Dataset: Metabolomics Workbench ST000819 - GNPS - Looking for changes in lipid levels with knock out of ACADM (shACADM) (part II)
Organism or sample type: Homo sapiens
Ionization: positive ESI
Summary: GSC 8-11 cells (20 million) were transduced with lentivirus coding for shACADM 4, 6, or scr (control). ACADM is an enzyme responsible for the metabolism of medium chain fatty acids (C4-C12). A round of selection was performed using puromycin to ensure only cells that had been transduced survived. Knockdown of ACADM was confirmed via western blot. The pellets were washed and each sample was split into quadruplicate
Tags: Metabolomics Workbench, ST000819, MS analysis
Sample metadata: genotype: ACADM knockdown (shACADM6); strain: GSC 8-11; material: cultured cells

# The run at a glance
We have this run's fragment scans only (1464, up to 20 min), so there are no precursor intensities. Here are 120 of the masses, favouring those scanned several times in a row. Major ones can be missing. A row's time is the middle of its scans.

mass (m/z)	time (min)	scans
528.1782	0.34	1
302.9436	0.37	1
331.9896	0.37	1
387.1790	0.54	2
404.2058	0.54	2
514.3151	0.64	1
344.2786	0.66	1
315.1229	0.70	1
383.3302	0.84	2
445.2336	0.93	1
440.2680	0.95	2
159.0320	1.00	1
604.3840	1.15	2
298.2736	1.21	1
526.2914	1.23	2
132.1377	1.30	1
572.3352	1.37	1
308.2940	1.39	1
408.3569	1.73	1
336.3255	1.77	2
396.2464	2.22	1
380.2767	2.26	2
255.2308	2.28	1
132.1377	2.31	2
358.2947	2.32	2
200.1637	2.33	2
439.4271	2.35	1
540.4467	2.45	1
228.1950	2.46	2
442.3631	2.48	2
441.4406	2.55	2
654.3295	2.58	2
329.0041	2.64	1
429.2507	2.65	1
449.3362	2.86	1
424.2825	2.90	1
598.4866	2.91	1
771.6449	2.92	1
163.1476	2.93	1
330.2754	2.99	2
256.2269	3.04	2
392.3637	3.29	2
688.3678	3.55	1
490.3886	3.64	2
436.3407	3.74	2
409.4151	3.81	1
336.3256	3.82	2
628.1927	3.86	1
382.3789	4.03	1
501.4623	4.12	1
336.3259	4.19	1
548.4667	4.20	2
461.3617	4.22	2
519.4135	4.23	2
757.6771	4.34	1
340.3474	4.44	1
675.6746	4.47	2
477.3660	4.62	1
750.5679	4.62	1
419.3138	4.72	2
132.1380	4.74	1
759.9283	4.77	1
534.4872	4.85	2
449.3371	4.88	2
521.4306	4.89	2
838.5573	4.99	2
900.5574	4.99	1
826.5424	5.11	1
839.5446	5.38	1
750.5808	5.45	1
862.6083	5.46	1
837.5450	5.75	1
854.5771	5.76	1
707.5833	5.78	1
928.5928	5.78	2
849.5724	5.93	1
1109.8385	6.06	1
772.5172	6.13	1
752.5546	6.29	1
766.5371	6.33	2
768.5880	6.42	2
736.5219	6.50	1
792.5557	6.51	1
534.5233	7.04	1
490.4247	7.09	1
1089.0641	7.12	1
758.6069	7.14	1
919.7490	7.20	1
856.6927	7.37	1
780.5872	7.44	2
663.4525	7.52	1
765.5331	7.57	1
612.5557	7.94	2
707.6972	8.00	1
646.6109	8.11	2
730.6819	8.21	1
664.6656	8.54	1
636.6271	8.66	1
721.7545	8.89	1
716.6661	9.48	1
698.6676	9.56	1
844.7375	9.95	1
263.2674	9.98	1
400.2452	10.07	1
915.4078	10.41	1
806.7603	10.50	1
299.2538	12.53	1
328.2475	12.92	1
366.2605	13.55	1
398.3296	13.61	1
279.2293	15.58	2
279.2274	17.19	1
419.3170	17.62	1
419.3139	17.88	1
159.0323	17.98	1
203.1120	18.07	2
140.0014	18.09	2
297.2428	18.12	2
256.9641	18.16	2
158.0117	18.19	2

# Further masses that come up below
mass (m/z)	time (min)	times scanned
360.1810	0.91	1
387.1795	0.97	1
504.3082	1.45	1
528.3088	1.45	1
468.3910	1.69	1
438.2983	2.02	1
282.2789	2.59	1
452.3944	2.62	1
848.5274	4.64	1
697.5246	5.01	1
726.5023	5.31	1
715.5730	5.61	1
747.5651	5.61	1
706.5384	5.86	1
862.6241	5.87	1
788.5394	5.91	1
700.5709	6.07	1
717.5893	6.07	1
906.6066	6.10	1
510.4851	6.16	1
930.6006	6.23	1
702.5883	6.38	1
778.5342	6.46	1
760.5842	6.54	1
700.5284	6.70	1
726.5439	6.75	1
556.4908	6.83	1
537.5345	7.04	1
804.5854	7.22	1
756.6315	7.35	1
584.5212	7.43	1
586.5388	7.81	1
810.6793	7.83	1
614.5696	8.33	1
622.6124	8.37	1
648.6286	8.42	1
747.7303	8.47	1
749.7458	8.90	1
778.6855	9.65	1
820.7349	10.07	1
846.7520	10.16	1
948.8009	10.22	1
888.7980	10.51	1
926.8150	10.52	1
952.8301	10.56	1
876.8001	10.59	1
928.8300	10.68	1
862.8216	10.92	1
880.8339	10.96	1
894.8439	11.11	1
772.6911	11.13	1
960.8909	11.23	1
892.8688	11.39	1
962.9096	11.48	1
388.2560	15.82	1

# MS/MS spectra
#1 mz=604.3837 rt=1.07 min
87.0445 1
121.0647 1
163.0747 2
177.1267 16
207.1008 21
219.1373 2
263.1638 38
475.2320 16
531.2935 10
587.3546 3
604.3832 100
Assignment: Likely Cc1cc(CCC(=O)OCCOCCOCCOC(=O)CCc2cc(C)c(O)c(C(C)(C)C)c2)cc(C(C)(C)C)c1O (C34H50O8, [M+NH4]+). Class: Benzene and substituted derivatives.
Ranked candidates for C34H50O8 [M+NH4]+:
81% Cc1cc(CCC(=O)OCCOCCOCCOC(=O)CCc2cc(C)c(O)c(C(C)(C)C)c2)cc(C(C)(C)C)c1O
5% Cc1cc(O)c(C(C)(C)C)cc1CCC(=O)OCCOCCOCCOC(=O)CCc1cc(C(C)(C)C)c(O)cc1C
14% something else
Peak formulas, by exact mass:
604.3832 C34H54NO8+ precursor
587.3546 C34H51O8+ (loss of NH3)
531.2935 C30H43O8+ (loss of C4H11N)
475.2320 C26H35O8+
263.1638 C16H23O3+
219.1373 C14H19O2+
207.1008 C12H15O3+
177.1267 C12H17O+
163.0747 C10H11O2+

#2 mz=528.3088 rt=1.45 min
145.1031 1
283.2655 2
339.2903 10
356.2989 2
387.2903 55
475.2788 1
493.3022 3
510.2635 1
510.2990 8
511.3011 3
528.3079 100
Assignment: lysophosphatidylethanolamine; LPE 22:5; C27H46NO7P; [M+H]+.
Peak formulas, by exact mass:
528.3079 C27H47NO7P+ precursor
510.2990 C27H45NO6P+ (loss of H2O)
387.2903 C25H39O3+
339.2903 C21H39O3+

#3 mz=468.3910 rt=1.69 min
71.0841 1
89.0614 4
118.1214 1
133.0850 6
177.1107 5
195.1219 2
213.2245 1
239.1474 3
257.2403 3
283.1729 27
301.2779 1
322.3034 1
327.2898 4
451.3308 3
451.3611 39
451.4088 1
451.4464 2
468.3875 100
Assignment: Tentatively Hexaethylene glycol monododecyl ether, CCCCCCCCCCCCOCCOCCOCCOCCOCCOCCO or a related isomer (C24H50O7, [M+NH4]+). Class: Organooxygen compounds.
Ranked candidates for C24H50O7 [M+NH4]+:
42% Hexaethylene glycol monododecyl ether, CCCCCCCCCCCCOCCOCCOCCOCCOCCOCCO
4% CCCCCCCCCCC(C)OCCOCCOCCOCCOCCOCCO (in silico)
3% CCCCCCCC(CCCC)OCCOCCOCCOCCOCCOCCO
51% something else
Peak formulas, by exact mass:
468.3875 C24H54NO7+ precursor
451.3611 C24H51O7+ (loss of NH3)
283.1729 C12H27O7+
239.1474 C10H23O6+
195.1219 C8H19O5+

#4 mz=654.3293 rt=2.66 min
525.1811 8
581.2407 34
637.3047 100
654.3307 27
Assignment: Tentatively CC(C)(C)c1ccc(OP2(=O)OCC3(CO2)COP(=O)(Oc2ccc(C(C)(C)C)cc2C(C)(C)C)OC3)c(C(C)(C)C)c1 (C33H50O8P2, [M+NH4]+). This scan alone may not settle the call.
Ranked candidates for C33H50O8P2 [M+NH4]+:
58% CC(C)(C)c1ccc(OP2(=O)OCC3(CO2)COP(=O)(Oc2ccc(C(C)(C)C)cc2C(C)(C)C)OC3)c(C(C)(C)C)c1
42% something else
Peak formulas, by exact mass:
654.3307 C33H54NO8P2+ precursor
637.3047 C33H51O8P2+ (loss of NH3)
581.2407 C29H43O8P2+ (loss of C4H11N)
525.1811 C25H35O8P2+

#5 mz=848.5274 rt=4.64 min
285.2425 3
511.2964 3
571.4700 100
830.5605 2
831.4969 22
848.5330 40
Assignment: PI 34:4, C43H75O13P, [M+NH4]+; phosphatidylinositol by its class-specific fragments.
Peak formulas, by exact mass:
848.5330 C43H79NO13P+ precursor
831.4969 C43H76O13P+ (loss of NH3)
571.4700 C37H63O4+

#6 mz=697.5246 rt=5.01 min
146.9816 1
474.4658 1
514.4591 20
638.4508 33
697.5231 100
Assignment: Lipid SM 32:1;O2 (C37H75N2O6P, [M+Na]+); chains and positions are not fixed.
Peak formulas, by exact mass:
697.5231 C37H75N2NaO6P+ precursor
638.4508 C34H66NNaO6P+ (loss of C3H9N)

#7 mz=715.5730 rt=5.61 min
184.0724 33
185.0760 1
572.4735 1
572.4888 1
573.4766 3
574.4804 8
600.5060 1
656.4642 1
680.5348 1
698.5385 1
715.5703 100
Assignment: SM 35:2;O2, C40H79N2O6P, [M+H]+; sphingomyelin by its class-specific fragments. Sum composition; the individual chains are not resolved.
Peak formulas, by exact mass:
715.5703 C40H80N2O6P+ precursor
184.0724 C5H15NO4P+

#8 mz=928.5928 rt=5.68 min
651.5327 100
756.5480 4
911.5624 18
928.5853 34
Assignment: Fragments are those of a phosphatidylinositol. Mass fits PI 40:6, C49H83O13P, as [M+NH4]+. Sum composition; the individual chains are not resolved.
Peak formulas, by exact mass:
928.5853 C49H87NO13P+ precursor
911.5624 C49H84O13P+ (loss of NH3)

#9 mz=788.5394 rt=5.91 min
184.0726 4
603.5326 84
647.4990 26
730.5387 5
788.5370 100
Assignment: [M+H]+ of PS 36:2, C42H78NO10P (rule-based lipid annotation). Sum composition; the individual chains are not resolved.
Peak formulas, by exact mass:
788.5370 C42H79NO10P+ precursor
730.5387 C40H77NO8P+ (loss of C2H2O2)
647.4990 C36H72O7P+
603.5326 C39H71O4+

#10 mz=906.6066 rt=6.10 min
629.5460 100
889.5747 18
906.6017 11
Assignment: [M+NH4]+ of PI 38:3, C47H85O13P (rule-based lipid annotation).
Peak formulas, by exact mass:
906.6017 C47H89NO13P+ precursor
889.5747 C47H86O13P+ (loss of NH3)
629.5460 C41H73O4+

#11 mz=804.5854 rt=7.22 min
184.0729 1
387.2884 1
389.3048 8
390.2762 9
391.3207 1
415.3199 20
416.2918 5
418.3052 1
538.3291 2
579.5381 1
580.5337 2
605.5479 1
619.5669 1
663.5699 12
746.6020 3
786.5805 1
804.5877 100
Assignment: A weak lead: PE O-42:7, C47H82NO7P, [M+H]+.
Peak formulas, by exact mass:
804.5877 C47H83NO7P+ precursor
786.5805 C47H81NO6P+ (loss of H2O)
663.5699 C45H75O3+
538.3291 C29H49NO6P+
415.3199 C27H43O3+
389.3048 C25H41O3+
387.2884 C25H39O3+
184.0729 C5H15NO4P+

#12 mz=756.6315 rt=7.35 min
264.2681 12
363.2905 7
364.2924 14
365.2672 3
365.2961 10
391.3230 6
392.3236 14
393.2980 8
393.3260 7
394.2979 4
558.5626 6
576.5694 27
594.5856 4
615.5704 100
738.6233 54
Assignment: Lipid HexCer 38:1;O2 (C44H85NO8, [M+H]+); chains and positions are not fixed.
Peak formulas, by exact mass:
738.6233 C44H84NO7+ (loss of H2O)
615.5704 C41H75O3+
576.5694 C38H74NO2+
558.5626 C38H72NO+
393.2980 C24H41O4+
363.2905 C23H39O3+
264.2681 C18H34N+

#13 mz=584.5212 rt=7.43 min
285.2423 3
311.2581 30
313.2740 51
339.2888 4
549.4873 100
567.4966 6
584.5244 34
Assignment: Fragments are those of a diacylglycerol. Mass fits DG 16:0_16:1, C35H66O5, as [M+NH4]+. Chain lengths come from the fragments; sn-positions and double-bond positions are open.
Peak formulas, by exact mass:
584.5244 C35H70NO5+ precursor
567.4966 C35H67O5+ (loss of NH3)
549.4873 C35H65O4+ (loss of H2O + NH3)
313.2740 C19H37O3+
311.2581 C19H35O3+

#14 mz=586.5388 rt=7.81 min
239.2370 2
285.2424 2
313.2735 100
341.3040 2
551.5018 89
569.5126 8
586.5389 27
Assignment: DG 16:0_16:0, C35H68O5, [M+NH4]+; diacylglycerol by its class-specific fragments. Branching and the place of the chain on the backbone are not determined.
Peak formulas, by exact mass:
586.5389 C35H72NO5+ precursor
569.5126 C35H69O5+ (loss of NH3)
551.5018 C35H67O4+ (loss of H2O + NH3)
313.2735 C19H37O3+

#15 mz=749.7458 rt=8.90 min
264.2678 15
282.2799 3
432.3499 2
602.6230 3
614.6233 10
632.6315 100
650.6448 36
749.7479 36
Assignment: Lipid Cer 48:2;O2 (C48H93NO3, [M+NH4]+); chains and positions are not fixed.
Peak formulas, by exact mass:
749.7479 C48H97N2O3+ precursor
650.6448 C42H84NO3+ (loss of C6H13N)
632.6315 C42H82NO2+
264.2678 C18H34N+

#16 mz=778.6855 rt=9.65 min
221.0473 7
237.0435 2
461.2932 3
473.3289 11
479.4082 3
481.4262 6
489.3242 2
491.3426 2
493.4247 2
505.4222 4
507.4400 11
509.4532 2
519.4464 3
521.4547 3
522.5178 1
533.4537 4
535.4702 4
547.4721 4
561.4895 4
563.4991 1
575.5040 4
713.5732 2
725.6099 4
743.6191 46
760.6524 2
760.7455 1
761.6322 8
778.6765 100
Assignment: Lipid: TG 45:2 (C48H88O6, [M+NH4]+). Only the total of carbons and double bonds is known.
Peak formulas, by exact mass:
575.5040 C37H67O4+
561.4895 C36H65O4+
547.4721 C35H63O4+
535.4702 C34H63O4+
533.4537 C34H61O4+
521.4547 C33H61O4+
507.4400 C32H59O4+
505.4222 C32H57O4+
493.4247 C31H57O4+
481.4262 C30H57O4+
479.4082 C30H55O4+

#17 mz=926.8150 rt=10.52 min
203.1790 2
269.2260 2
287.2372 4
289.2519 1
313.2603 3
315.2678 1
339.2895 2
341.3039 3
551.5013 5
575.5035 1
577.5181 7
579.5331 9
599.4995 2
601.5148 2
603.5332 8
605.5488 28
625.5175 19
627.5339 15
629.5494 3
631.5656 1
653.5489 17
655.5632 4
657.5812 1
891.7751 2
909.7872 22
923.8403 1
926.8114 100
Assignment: triacylglycerol; TG 56:5; C59H104O6; [M+NH4]+. Only the total of carbons and double bonds is known.
Peak formulas, by exact mass:
926.8114 C59H108NO6+ precursor
909.7872 C59H105O6+ (loss of NH3)
891.7751 C59H103O5+ (loss of H2O + NH3)
655.5632 C43H75O4+
653.5489 C43H73O4+
629.5494 C41H73O4+
627.5339 C41H71O4+
625.5175 C41H69O4+
605.5488 C39H73O4+
603.5332 C39H71O4+
601.5148 C39H69O4+
599.4995 C39H67O4+
579.5331 C37H71O4+
577.5181 C37H69O4+
551.5013 C35H67O4+
341.3039 C21H41O3+
339.2895 C21H39O3+
315.2678 C22H35O+
287.2372 C20H31O+
269.2260 C20H29+
203.1790 C15H23+

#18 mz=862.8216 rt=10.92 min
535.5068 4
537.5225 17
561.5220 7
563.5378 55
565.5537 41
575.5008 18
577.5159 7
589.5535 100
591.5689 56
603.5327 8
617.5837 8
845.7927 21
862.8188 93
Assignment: C55H104O5, [M+NH4]+: TG O-52:2 or an isomer (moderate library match). (ether triacylglycerol).
Peak formulas, by exact mass:
862.8188 C55H108NO5+ precursor
591.5689 C39H75O3+
589.5535 C39H73O3+
577.5159 C37H69O4+
565.5537 C37H73O3+
563.5378 C37H71O3+
561.5220 C37H69O3+

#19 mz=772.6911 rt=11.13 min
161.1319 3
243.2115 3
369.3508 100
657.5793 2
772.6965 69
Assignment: Probably CE 26:5, C53H86O2, as [M+NH4]+.
Peak formulas, by exact mass:
772.6965 C53H90NO2+ precursor
369.3508 C27H45+

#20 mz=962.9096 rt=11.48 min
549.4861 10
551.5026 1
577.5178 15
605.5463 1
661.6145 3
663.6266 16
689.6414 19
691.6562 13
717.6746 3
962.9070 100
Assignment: Level 3: TG 58:1 | C61H116O6 | [M+NH4]+. Only the total of carbons and double bonds is known.
Peak formulas, by exact mass:
962.9070 C61H120NO6+ precursor
717.6746 C47H89O4+
691.6562 C45H87O4+
689.6414 C45H85O4+
663.6266 C43H83O4+
661.6145 C43H81O4+
577.5178 C37H69O4+
551.5026 C35H67O4+
549.4861 C35H65O4+

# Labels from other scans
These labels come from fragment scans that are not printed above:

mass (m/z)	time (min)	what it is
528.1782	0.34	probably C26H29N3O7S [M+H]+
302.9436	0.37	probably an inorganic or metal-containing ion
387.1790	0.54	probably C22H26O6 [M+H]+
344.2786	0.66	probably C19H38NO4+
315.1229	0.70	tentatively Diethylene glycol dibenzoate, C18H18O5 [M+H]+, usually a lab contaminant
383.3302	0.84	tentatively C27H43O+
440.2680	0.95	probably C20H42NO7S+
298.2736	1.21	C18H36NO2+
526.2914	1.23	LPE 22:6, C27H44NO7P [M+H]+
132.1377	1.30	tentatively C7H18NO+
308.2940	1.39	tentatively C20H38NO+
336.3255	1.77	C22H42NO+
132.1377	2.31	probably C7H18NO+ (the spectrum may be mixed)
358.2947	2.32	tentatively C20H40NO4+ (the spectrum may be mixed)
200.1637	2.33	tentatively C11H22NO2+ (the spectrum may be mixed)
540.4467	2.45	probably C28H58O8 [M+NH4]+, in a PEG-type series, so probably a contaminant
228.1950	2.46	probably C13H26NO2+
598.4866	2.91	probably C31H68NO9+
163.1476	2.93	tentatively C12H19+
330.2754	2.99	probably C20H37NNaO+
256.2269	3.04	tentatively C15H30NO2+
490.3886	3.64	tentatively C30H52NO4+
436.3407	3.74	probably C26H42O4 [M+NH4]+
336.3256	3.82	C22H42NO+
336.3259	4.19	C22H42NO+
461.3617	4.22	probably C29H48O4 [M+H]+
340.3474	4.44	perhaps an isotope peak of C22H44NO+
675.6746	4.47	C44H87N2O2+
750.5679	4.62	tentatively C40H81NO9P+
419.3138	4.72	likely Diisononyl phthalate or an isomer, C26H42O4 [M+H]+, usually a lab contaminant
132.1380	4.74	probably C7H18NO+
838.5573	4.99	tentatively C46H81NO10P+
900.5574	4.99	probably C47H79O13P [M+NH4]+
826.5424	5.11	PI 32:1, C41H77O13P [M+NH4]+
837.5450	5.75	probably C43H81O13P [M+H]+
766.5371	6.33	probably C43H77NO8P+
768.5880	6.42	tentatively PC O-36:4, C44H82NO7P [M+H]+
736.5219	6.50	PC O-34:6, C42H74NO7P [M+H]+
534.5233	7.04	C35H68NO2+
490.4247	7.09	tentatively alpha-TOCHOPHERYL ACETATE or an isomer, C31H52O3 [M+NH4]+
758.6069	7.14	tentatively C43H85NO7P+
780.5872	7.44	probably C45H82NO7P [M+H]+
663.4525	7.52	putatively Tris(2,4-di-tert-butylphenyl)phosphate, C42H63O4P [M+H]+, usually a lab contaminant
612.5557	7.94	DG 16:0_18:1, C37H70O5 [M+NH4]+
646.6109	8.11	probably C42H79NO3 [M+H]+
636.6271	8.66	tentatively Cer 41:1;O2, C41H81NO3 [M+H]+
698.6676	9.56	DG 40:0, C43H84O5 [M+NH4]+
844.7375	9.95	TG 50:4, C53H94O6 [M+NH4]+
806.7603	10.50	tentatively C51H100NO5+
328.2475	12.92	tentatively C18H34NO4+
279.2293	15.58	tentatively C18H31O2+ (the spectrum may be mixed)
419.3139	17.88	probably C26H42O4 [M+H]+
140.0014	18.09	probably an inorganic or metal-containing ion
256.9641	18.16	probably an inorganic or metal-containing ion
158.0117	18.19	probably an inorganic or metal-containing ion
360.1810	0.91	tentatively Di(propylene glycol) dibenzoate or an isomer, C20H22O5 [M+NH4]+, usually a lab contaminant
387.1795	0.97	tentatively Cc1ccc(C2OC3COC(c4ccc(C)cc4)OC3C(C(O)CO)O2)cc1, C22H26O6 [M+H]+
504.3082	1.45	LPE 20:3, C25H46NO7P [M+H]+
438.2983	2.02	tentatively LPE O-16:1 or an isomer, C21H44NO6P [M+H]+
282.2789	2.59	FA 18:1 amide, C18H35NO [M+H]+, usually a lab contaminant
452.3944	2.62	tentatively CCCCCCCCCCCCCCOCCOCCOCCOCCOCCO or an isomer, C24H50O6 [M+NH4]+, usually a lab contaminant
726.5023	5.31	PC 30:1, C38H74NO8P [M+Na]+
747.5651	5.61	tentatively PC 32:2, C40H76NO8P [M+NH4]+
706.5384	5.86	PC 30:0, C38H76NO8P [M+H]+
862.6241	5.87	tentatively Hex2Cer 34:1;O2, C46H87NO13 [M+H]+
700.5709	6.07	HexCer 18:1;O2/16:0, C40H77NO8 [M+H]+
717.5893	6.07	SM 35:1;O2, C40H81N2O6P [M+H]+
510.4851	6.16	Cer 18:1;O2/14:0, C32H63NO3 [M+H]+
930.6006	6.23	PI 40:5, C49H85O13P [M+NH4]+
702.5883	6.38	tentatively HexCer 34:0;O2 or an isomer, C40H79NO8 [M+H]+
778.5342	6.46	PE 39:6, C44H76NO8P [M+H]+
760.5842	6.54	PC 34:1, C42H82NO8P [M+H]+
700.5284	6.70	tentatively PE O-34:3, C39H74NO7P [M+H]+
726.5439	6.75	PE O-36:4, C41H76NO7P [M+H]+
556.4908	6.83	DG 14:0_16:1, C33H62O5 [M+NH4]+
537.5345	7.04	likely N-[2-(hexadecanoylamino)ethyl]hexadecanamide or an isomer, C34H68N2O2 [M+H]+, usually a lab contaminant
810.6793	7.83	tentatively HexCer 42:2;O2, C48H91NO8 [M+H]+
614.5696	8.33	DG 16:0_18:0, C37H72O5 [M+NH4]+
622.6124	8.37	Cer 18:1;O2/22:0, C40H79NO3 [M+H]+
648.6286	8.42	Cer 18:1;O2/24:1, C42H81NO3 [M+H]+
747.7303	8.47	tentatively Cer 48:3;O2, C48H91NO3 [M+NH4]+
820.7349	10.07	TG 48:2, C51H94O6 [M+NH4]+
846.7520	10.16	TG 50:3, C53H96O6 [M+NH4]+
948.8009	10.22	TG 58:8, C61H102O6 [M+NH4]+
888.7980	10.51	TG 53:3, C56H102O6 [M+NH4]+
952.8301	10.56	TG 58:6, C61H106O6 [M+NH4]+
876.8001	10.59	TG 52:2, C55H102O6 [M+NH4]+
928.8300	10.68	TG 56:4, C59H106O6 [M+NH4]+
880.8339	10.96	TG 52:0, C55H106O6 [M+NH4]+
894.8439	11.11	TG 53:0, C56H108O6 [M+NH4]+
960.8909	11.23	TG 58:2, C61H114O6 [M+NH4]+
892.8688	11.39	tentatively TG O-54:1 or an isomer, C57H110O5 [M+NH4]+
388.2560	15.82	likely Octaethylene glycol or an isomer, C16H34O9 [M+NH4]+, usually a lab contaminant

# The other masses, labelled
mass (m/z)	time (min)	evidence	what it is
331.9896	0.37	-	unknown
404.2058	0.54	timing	probably [M+NH4]+ of the molecule that gives 387.1790 (C22H26O6)
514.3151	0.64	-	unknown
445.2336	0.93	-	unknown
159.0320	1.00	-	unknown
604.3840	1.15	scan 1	likely Cc1cc(CCC(=O)OCCOCCOCCOC(=O)CCc2cc(C)c(O)c(C(C)(C)C)c2)cc(C(C)(C)C)c1O, C34H50O8 [M+NH4]+, usually a lab contaminant
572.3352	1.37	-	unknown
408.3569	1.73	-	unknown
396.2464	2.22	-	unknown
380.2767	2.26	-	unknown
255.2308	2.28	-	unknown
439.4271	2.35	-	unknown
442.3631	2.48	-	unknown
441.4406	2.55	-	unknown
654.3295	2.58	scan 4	tentatively CC(C)(C)c1ccc(OP2(=O)OCC3(CO2)COP(=O)(Oc2ccc(C(C)(C)C)cc2C(C)(C)C)OC3)c(C(C)(C)C)c1, C33H50O8P2 [M+NH4]+, usually a lab contaminant
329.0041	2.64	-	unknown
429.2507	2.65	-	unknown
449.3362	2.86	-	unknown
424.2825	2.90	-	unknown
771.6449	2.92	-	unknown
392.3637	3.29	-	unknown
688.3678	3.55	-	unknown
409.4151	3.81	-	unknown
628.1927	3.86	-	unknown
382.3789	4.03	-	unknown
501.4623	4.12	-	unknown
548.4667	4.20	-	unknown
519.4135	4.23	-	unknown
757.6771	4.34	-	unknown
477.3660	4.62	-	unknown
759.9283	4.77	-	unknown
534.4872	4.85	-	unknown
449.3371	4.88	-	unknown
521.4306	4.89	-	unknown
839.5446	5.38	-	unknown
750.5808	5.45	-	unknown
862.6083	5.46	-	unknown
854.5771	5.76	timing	probably [M+NH4]+ of the molecule that gives 837.5450 (C43H81O13P)
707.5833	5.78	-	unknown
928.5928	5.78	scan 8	PI 40:6, C49H83O13P [M+NH4]+
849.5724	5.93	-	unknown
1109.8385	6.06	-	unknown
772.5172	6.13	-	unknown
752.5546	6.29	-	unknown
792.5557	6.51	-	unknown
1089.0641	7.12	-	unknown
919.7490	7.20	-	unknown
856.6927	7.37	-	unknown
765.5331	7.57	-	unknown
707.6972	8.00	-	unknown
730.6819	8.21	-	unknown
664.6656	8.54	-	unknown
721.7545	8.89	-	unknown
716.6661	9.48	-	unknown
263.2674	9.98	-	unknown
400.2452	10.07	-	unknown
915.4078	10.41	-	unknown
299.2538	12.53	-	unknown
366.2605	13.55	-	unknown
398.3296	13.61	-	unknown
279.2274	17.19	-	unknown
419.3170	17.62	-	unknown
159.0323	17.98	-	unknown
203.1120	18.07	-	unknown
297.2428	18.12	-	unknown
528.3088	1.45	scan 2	LPE 22:5, C27H46NO7P [M+H]+
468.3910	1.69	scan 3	tentatively Hexaethylene glycol monododecyl ether or an isomer, C24H50O7 [M+NH4]+, usually a lab contaminant
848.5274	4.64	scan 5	PI 34:4, C43H75O13P [M+NH4]+
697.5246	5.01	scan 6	SM 32:1;O2, C37H75N2O6P [M+Na]+
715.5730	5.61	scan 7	SM 35:2;O2, C40H79N2O6P [M+H]+
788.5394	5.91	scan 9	PS 36:2, C42H78NO10P [M+H]+
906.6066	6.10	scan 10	PI 38:3, C47H85O13P [M+NH4]+
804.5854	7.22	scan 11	tentatively PE O-42:7, C47H82NO7P [M+H]+
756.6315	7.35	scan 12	HexCer 38:1;O2, C44H85NO8 [M+H]+
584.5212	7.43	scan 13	DG 16:0_16:1, C35H66O5 [M+NH4]+
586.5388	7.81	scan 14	DG 16:0_16:0, C35H68O5 [M+NH4]+
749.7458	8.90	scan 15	Cer 48:2;O2, C48H93NO3 [M+NH4]+
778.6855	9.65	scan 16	TG 45:2, C48H88O6 [M+NH4]+
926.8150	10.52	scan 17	TG 56:5, C59H104O6 [M+NH4]+
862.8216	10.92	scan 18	tentatively TG O-52:2 or an isomer, C55H104O5 [M+NH4]+
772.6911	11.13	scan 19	likely CE 26:5, C53H86O2 [M+NH4]+
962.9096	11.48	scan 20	TG 58:1, C61H116O6 [M+NH4]+

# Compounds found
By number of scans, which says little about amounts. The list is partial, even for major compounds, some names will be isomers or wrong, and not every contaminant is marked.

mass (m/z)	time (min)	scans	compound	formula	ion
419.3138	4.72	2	likely Diisononyl phthalate or an isomer, usually a lab contaminant	C26H42O4	[M+H]+
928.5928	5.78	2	PI 40:6	C49H83O13P	[M+NH4]+
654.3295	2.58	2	tentatively CC(C)(C)c1ccc(OP2(=O)OCC3(CO2)COP(=O)(Oc2ccc(C(C)(C)C)cc2C(C)(C)C)OC3)c(C(C)(C)C)c1, usually a lab contaminant	C33H50O8P2	[M+NH4]+
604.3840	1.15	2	likely Cc1cc(CCC(=O)OCCOCCOCCOC(=O)CCc2cc(C)c(O)c(C(C)(C)C)c2)cc(C(C)(C)C)c1O, usually a lab contaminant	C34H50O8	[M+NH4]+
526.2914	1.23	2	LPE 22:6	C27H44NO7P	[M+H]+
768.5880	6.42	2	tentatively PC O-36:4	C44H82NO7P	[M+H]+
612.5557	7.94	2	DG 16:0_18:1	C37H70O5	[M+NH4]+
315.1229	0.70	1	tentatively Diethylene glycol dibenzoate, usually a lab contaminant	C18H18O5	[M+H]+
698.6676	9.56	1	DG 40:0	C43H84O5	[M+NH4]+
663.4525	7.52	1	putatively Tris(2,4-di-tert-butylphenyl)phosphate, usually a lab contaminant	C42H63O4P	[M+H]+
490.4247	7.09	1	tentatively alpha-TOCHOPHERYL ACETATE or an isomer	C31H52O3	[M+NH4]+
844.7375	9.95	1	TG 50:4	C53H94O6	[M+NH4]+
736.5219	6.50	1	PC O-34:6	C42H74NO7P	[M+H]+
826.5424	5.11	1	PI 32:1	C41H77O13P	[M+NH4]+
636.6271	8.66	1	tentatively Cer 41:1;O2	C41H81NO3	[M+H]+
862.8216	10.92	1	tentatively TG O-52:2 or an isomer	C55H104O5	[M+NH4]+
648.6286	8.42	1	Cer 18:1;O2/24:1	C42H81NO3	[M+H]+
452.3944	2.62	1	tentatively CCCCCCCCCCCCCCOCCOCCOCCOCCOCCO or an isomer, usually a lab contaminant	C24H50O6	[M+NH4]+
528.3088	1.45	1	LPE 22:5	C27H46NO7P	[M+H]+
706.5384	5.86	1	PC 30:0	C38H76NO8P	[M+H]+
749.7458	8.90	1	Cer 48:2;O2	C48H93NO3	[M+NH4]+
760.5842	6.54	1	PC 34:1	C42H82NO8P	[M+H]+
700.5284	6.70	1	tentatively PE O-34:3	C39H74NO7P	[M+H]+
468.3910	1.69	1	tentatively Hexaethylene glycol monododecyl ether or an isomer, usually a lab contaminant	C24H50O7	[M+NH4]+
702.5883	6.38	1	tentatively HexCer 34:0;O2 or an isomer	C40H79NO8	[M+H]+
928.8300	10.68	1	TG 56:4	C59H106O6	[M+NH4]+
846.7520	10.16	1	TG 50:3	C53H96O6	[M+NH4]+
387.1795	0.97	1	tentatively Cc1ccc(C2OC3COC(c4ccc(C)cc4)OC3C(C(O)CO)O2)cc1	C22H26O6	[M+H]+
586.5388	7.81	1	DG 16:0_16:0	C35H68O5	[M+NH4]+
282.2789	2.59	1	FA 18:1 amide, usually a lab contaminant	C18H35NO	[M+H]+
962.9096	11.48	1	TG 58:1	C61H116O6	[M+NH4]+
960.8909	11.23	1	TG 58:2	C61H114O6	[M+NH4]+
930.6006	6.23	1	PI 40:5	C49H85O13P	[M+NH4]+
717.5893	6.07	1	SM 35:1;O2	C40H81N2O6P	[M+H]+
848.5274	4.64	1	PI 34:4	C43H75O13P	[M+NH4]+
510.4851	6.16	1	Cer 18:1;O2/14:0	C32H63NO3	[M+H]+
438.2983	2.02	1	tentatively LPE O-16:1 or an isomer	C21H44NO6P	[M+H]+
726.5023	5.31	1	PC 30:1	C38H74NO8P	[M+Na]+
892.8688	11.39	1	tentatively TG O-54:1 or an isomer	C57H110O5	[M+NH4]+
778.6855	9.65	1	TG 45:2	C48H88O6	[M+NH4]+
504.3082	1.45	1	LPE 20:3	C25H46NO7P	[M+H]+
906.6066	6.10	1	PI 38:3	C47H85O13P	[M+NH4]+
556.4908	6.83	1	DG 14:0_16:1	C33H62O5	[M+NH4]+
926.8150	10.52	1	TG 56:5	C59H104O6	[M+NH4]+
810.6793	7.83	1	tentatively HexCer 42:2;O2	C48H91NO8	[M+H]+
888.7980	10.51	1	TG 53:3	C56H102O6	[M+NH4]+
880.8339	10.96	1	TG 52:0	C55H106O6	[M+NH4]+
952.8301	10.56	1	TG 58:6	C61H106O6	[M+NH4]+
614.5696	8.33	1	DG 16:0_18:0	C37H72O5	[M+NH4]+
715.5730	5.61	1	SM 35:2;O2	C40H79N2O6P	[M+H]+
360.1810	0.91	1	tentatively Di(propylene glycol) dibenzoate or an isomer, usually a lab contaminant	C20H22O5	[M+NH4]+
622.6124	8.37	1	Cer 18:1;O2/22:0	C40H79NO3	[M+H]+
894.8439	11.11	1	TG 53:0	C56H108O6	[M+NH4]+
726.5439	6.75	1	PE O-36:4	C41H76NO7P	[M+H]+
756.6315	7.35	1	HexCer 38:1;O2	C44H85NO8	[M+H]+
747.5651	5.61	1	tentatively PC 32:2	C40H76NO8P	[M+NH4]+
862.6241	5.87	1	tentatively Hex2Cer 34:1;O2	C46H87NO13	[M+H]+
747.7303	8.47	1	tentatively Cer 48:3;O2	C48H91NO3	[M+NH4]+
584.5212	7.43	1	DG 16:0_16:1	C35H66O5	[M+NH4]+
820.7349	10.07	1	TG 48:2	C51H94O6	[M+NH4]+
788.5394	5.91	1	PS 36:2	C42H78NO10P	[M+H]+
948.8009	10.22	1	TG 58:8	C61H102O6	[M+NH4]+
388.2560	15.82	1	likely Octaethylene glycol or an isomer, usually a lab contaminant	C16H34O9	[M+NH4]+
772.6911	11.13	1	likely CE 26:5	C53H86O2	[M+NH4]+
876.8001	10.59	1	TG 52:2	C55H102O6	[M+NH4]+
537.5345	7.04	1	likely N-[2-(hexadecanoylamino)ethyl]hexadecanamide or an isomer, usually a lab contaminant	C34H68N2O2	[M+H]+
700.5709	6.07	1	HexCer 18:1;O2/16:0	C40H77NO8	[M+H]+
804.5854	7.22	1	tentatively PE O-42:7	C47H82NO7P	[M+H]+
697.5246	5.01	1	SM 32:1;O2	C37H75N2O6P	[M+Na]+
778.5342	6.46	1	PE 39:6	C44H76NO8P	[M+H]+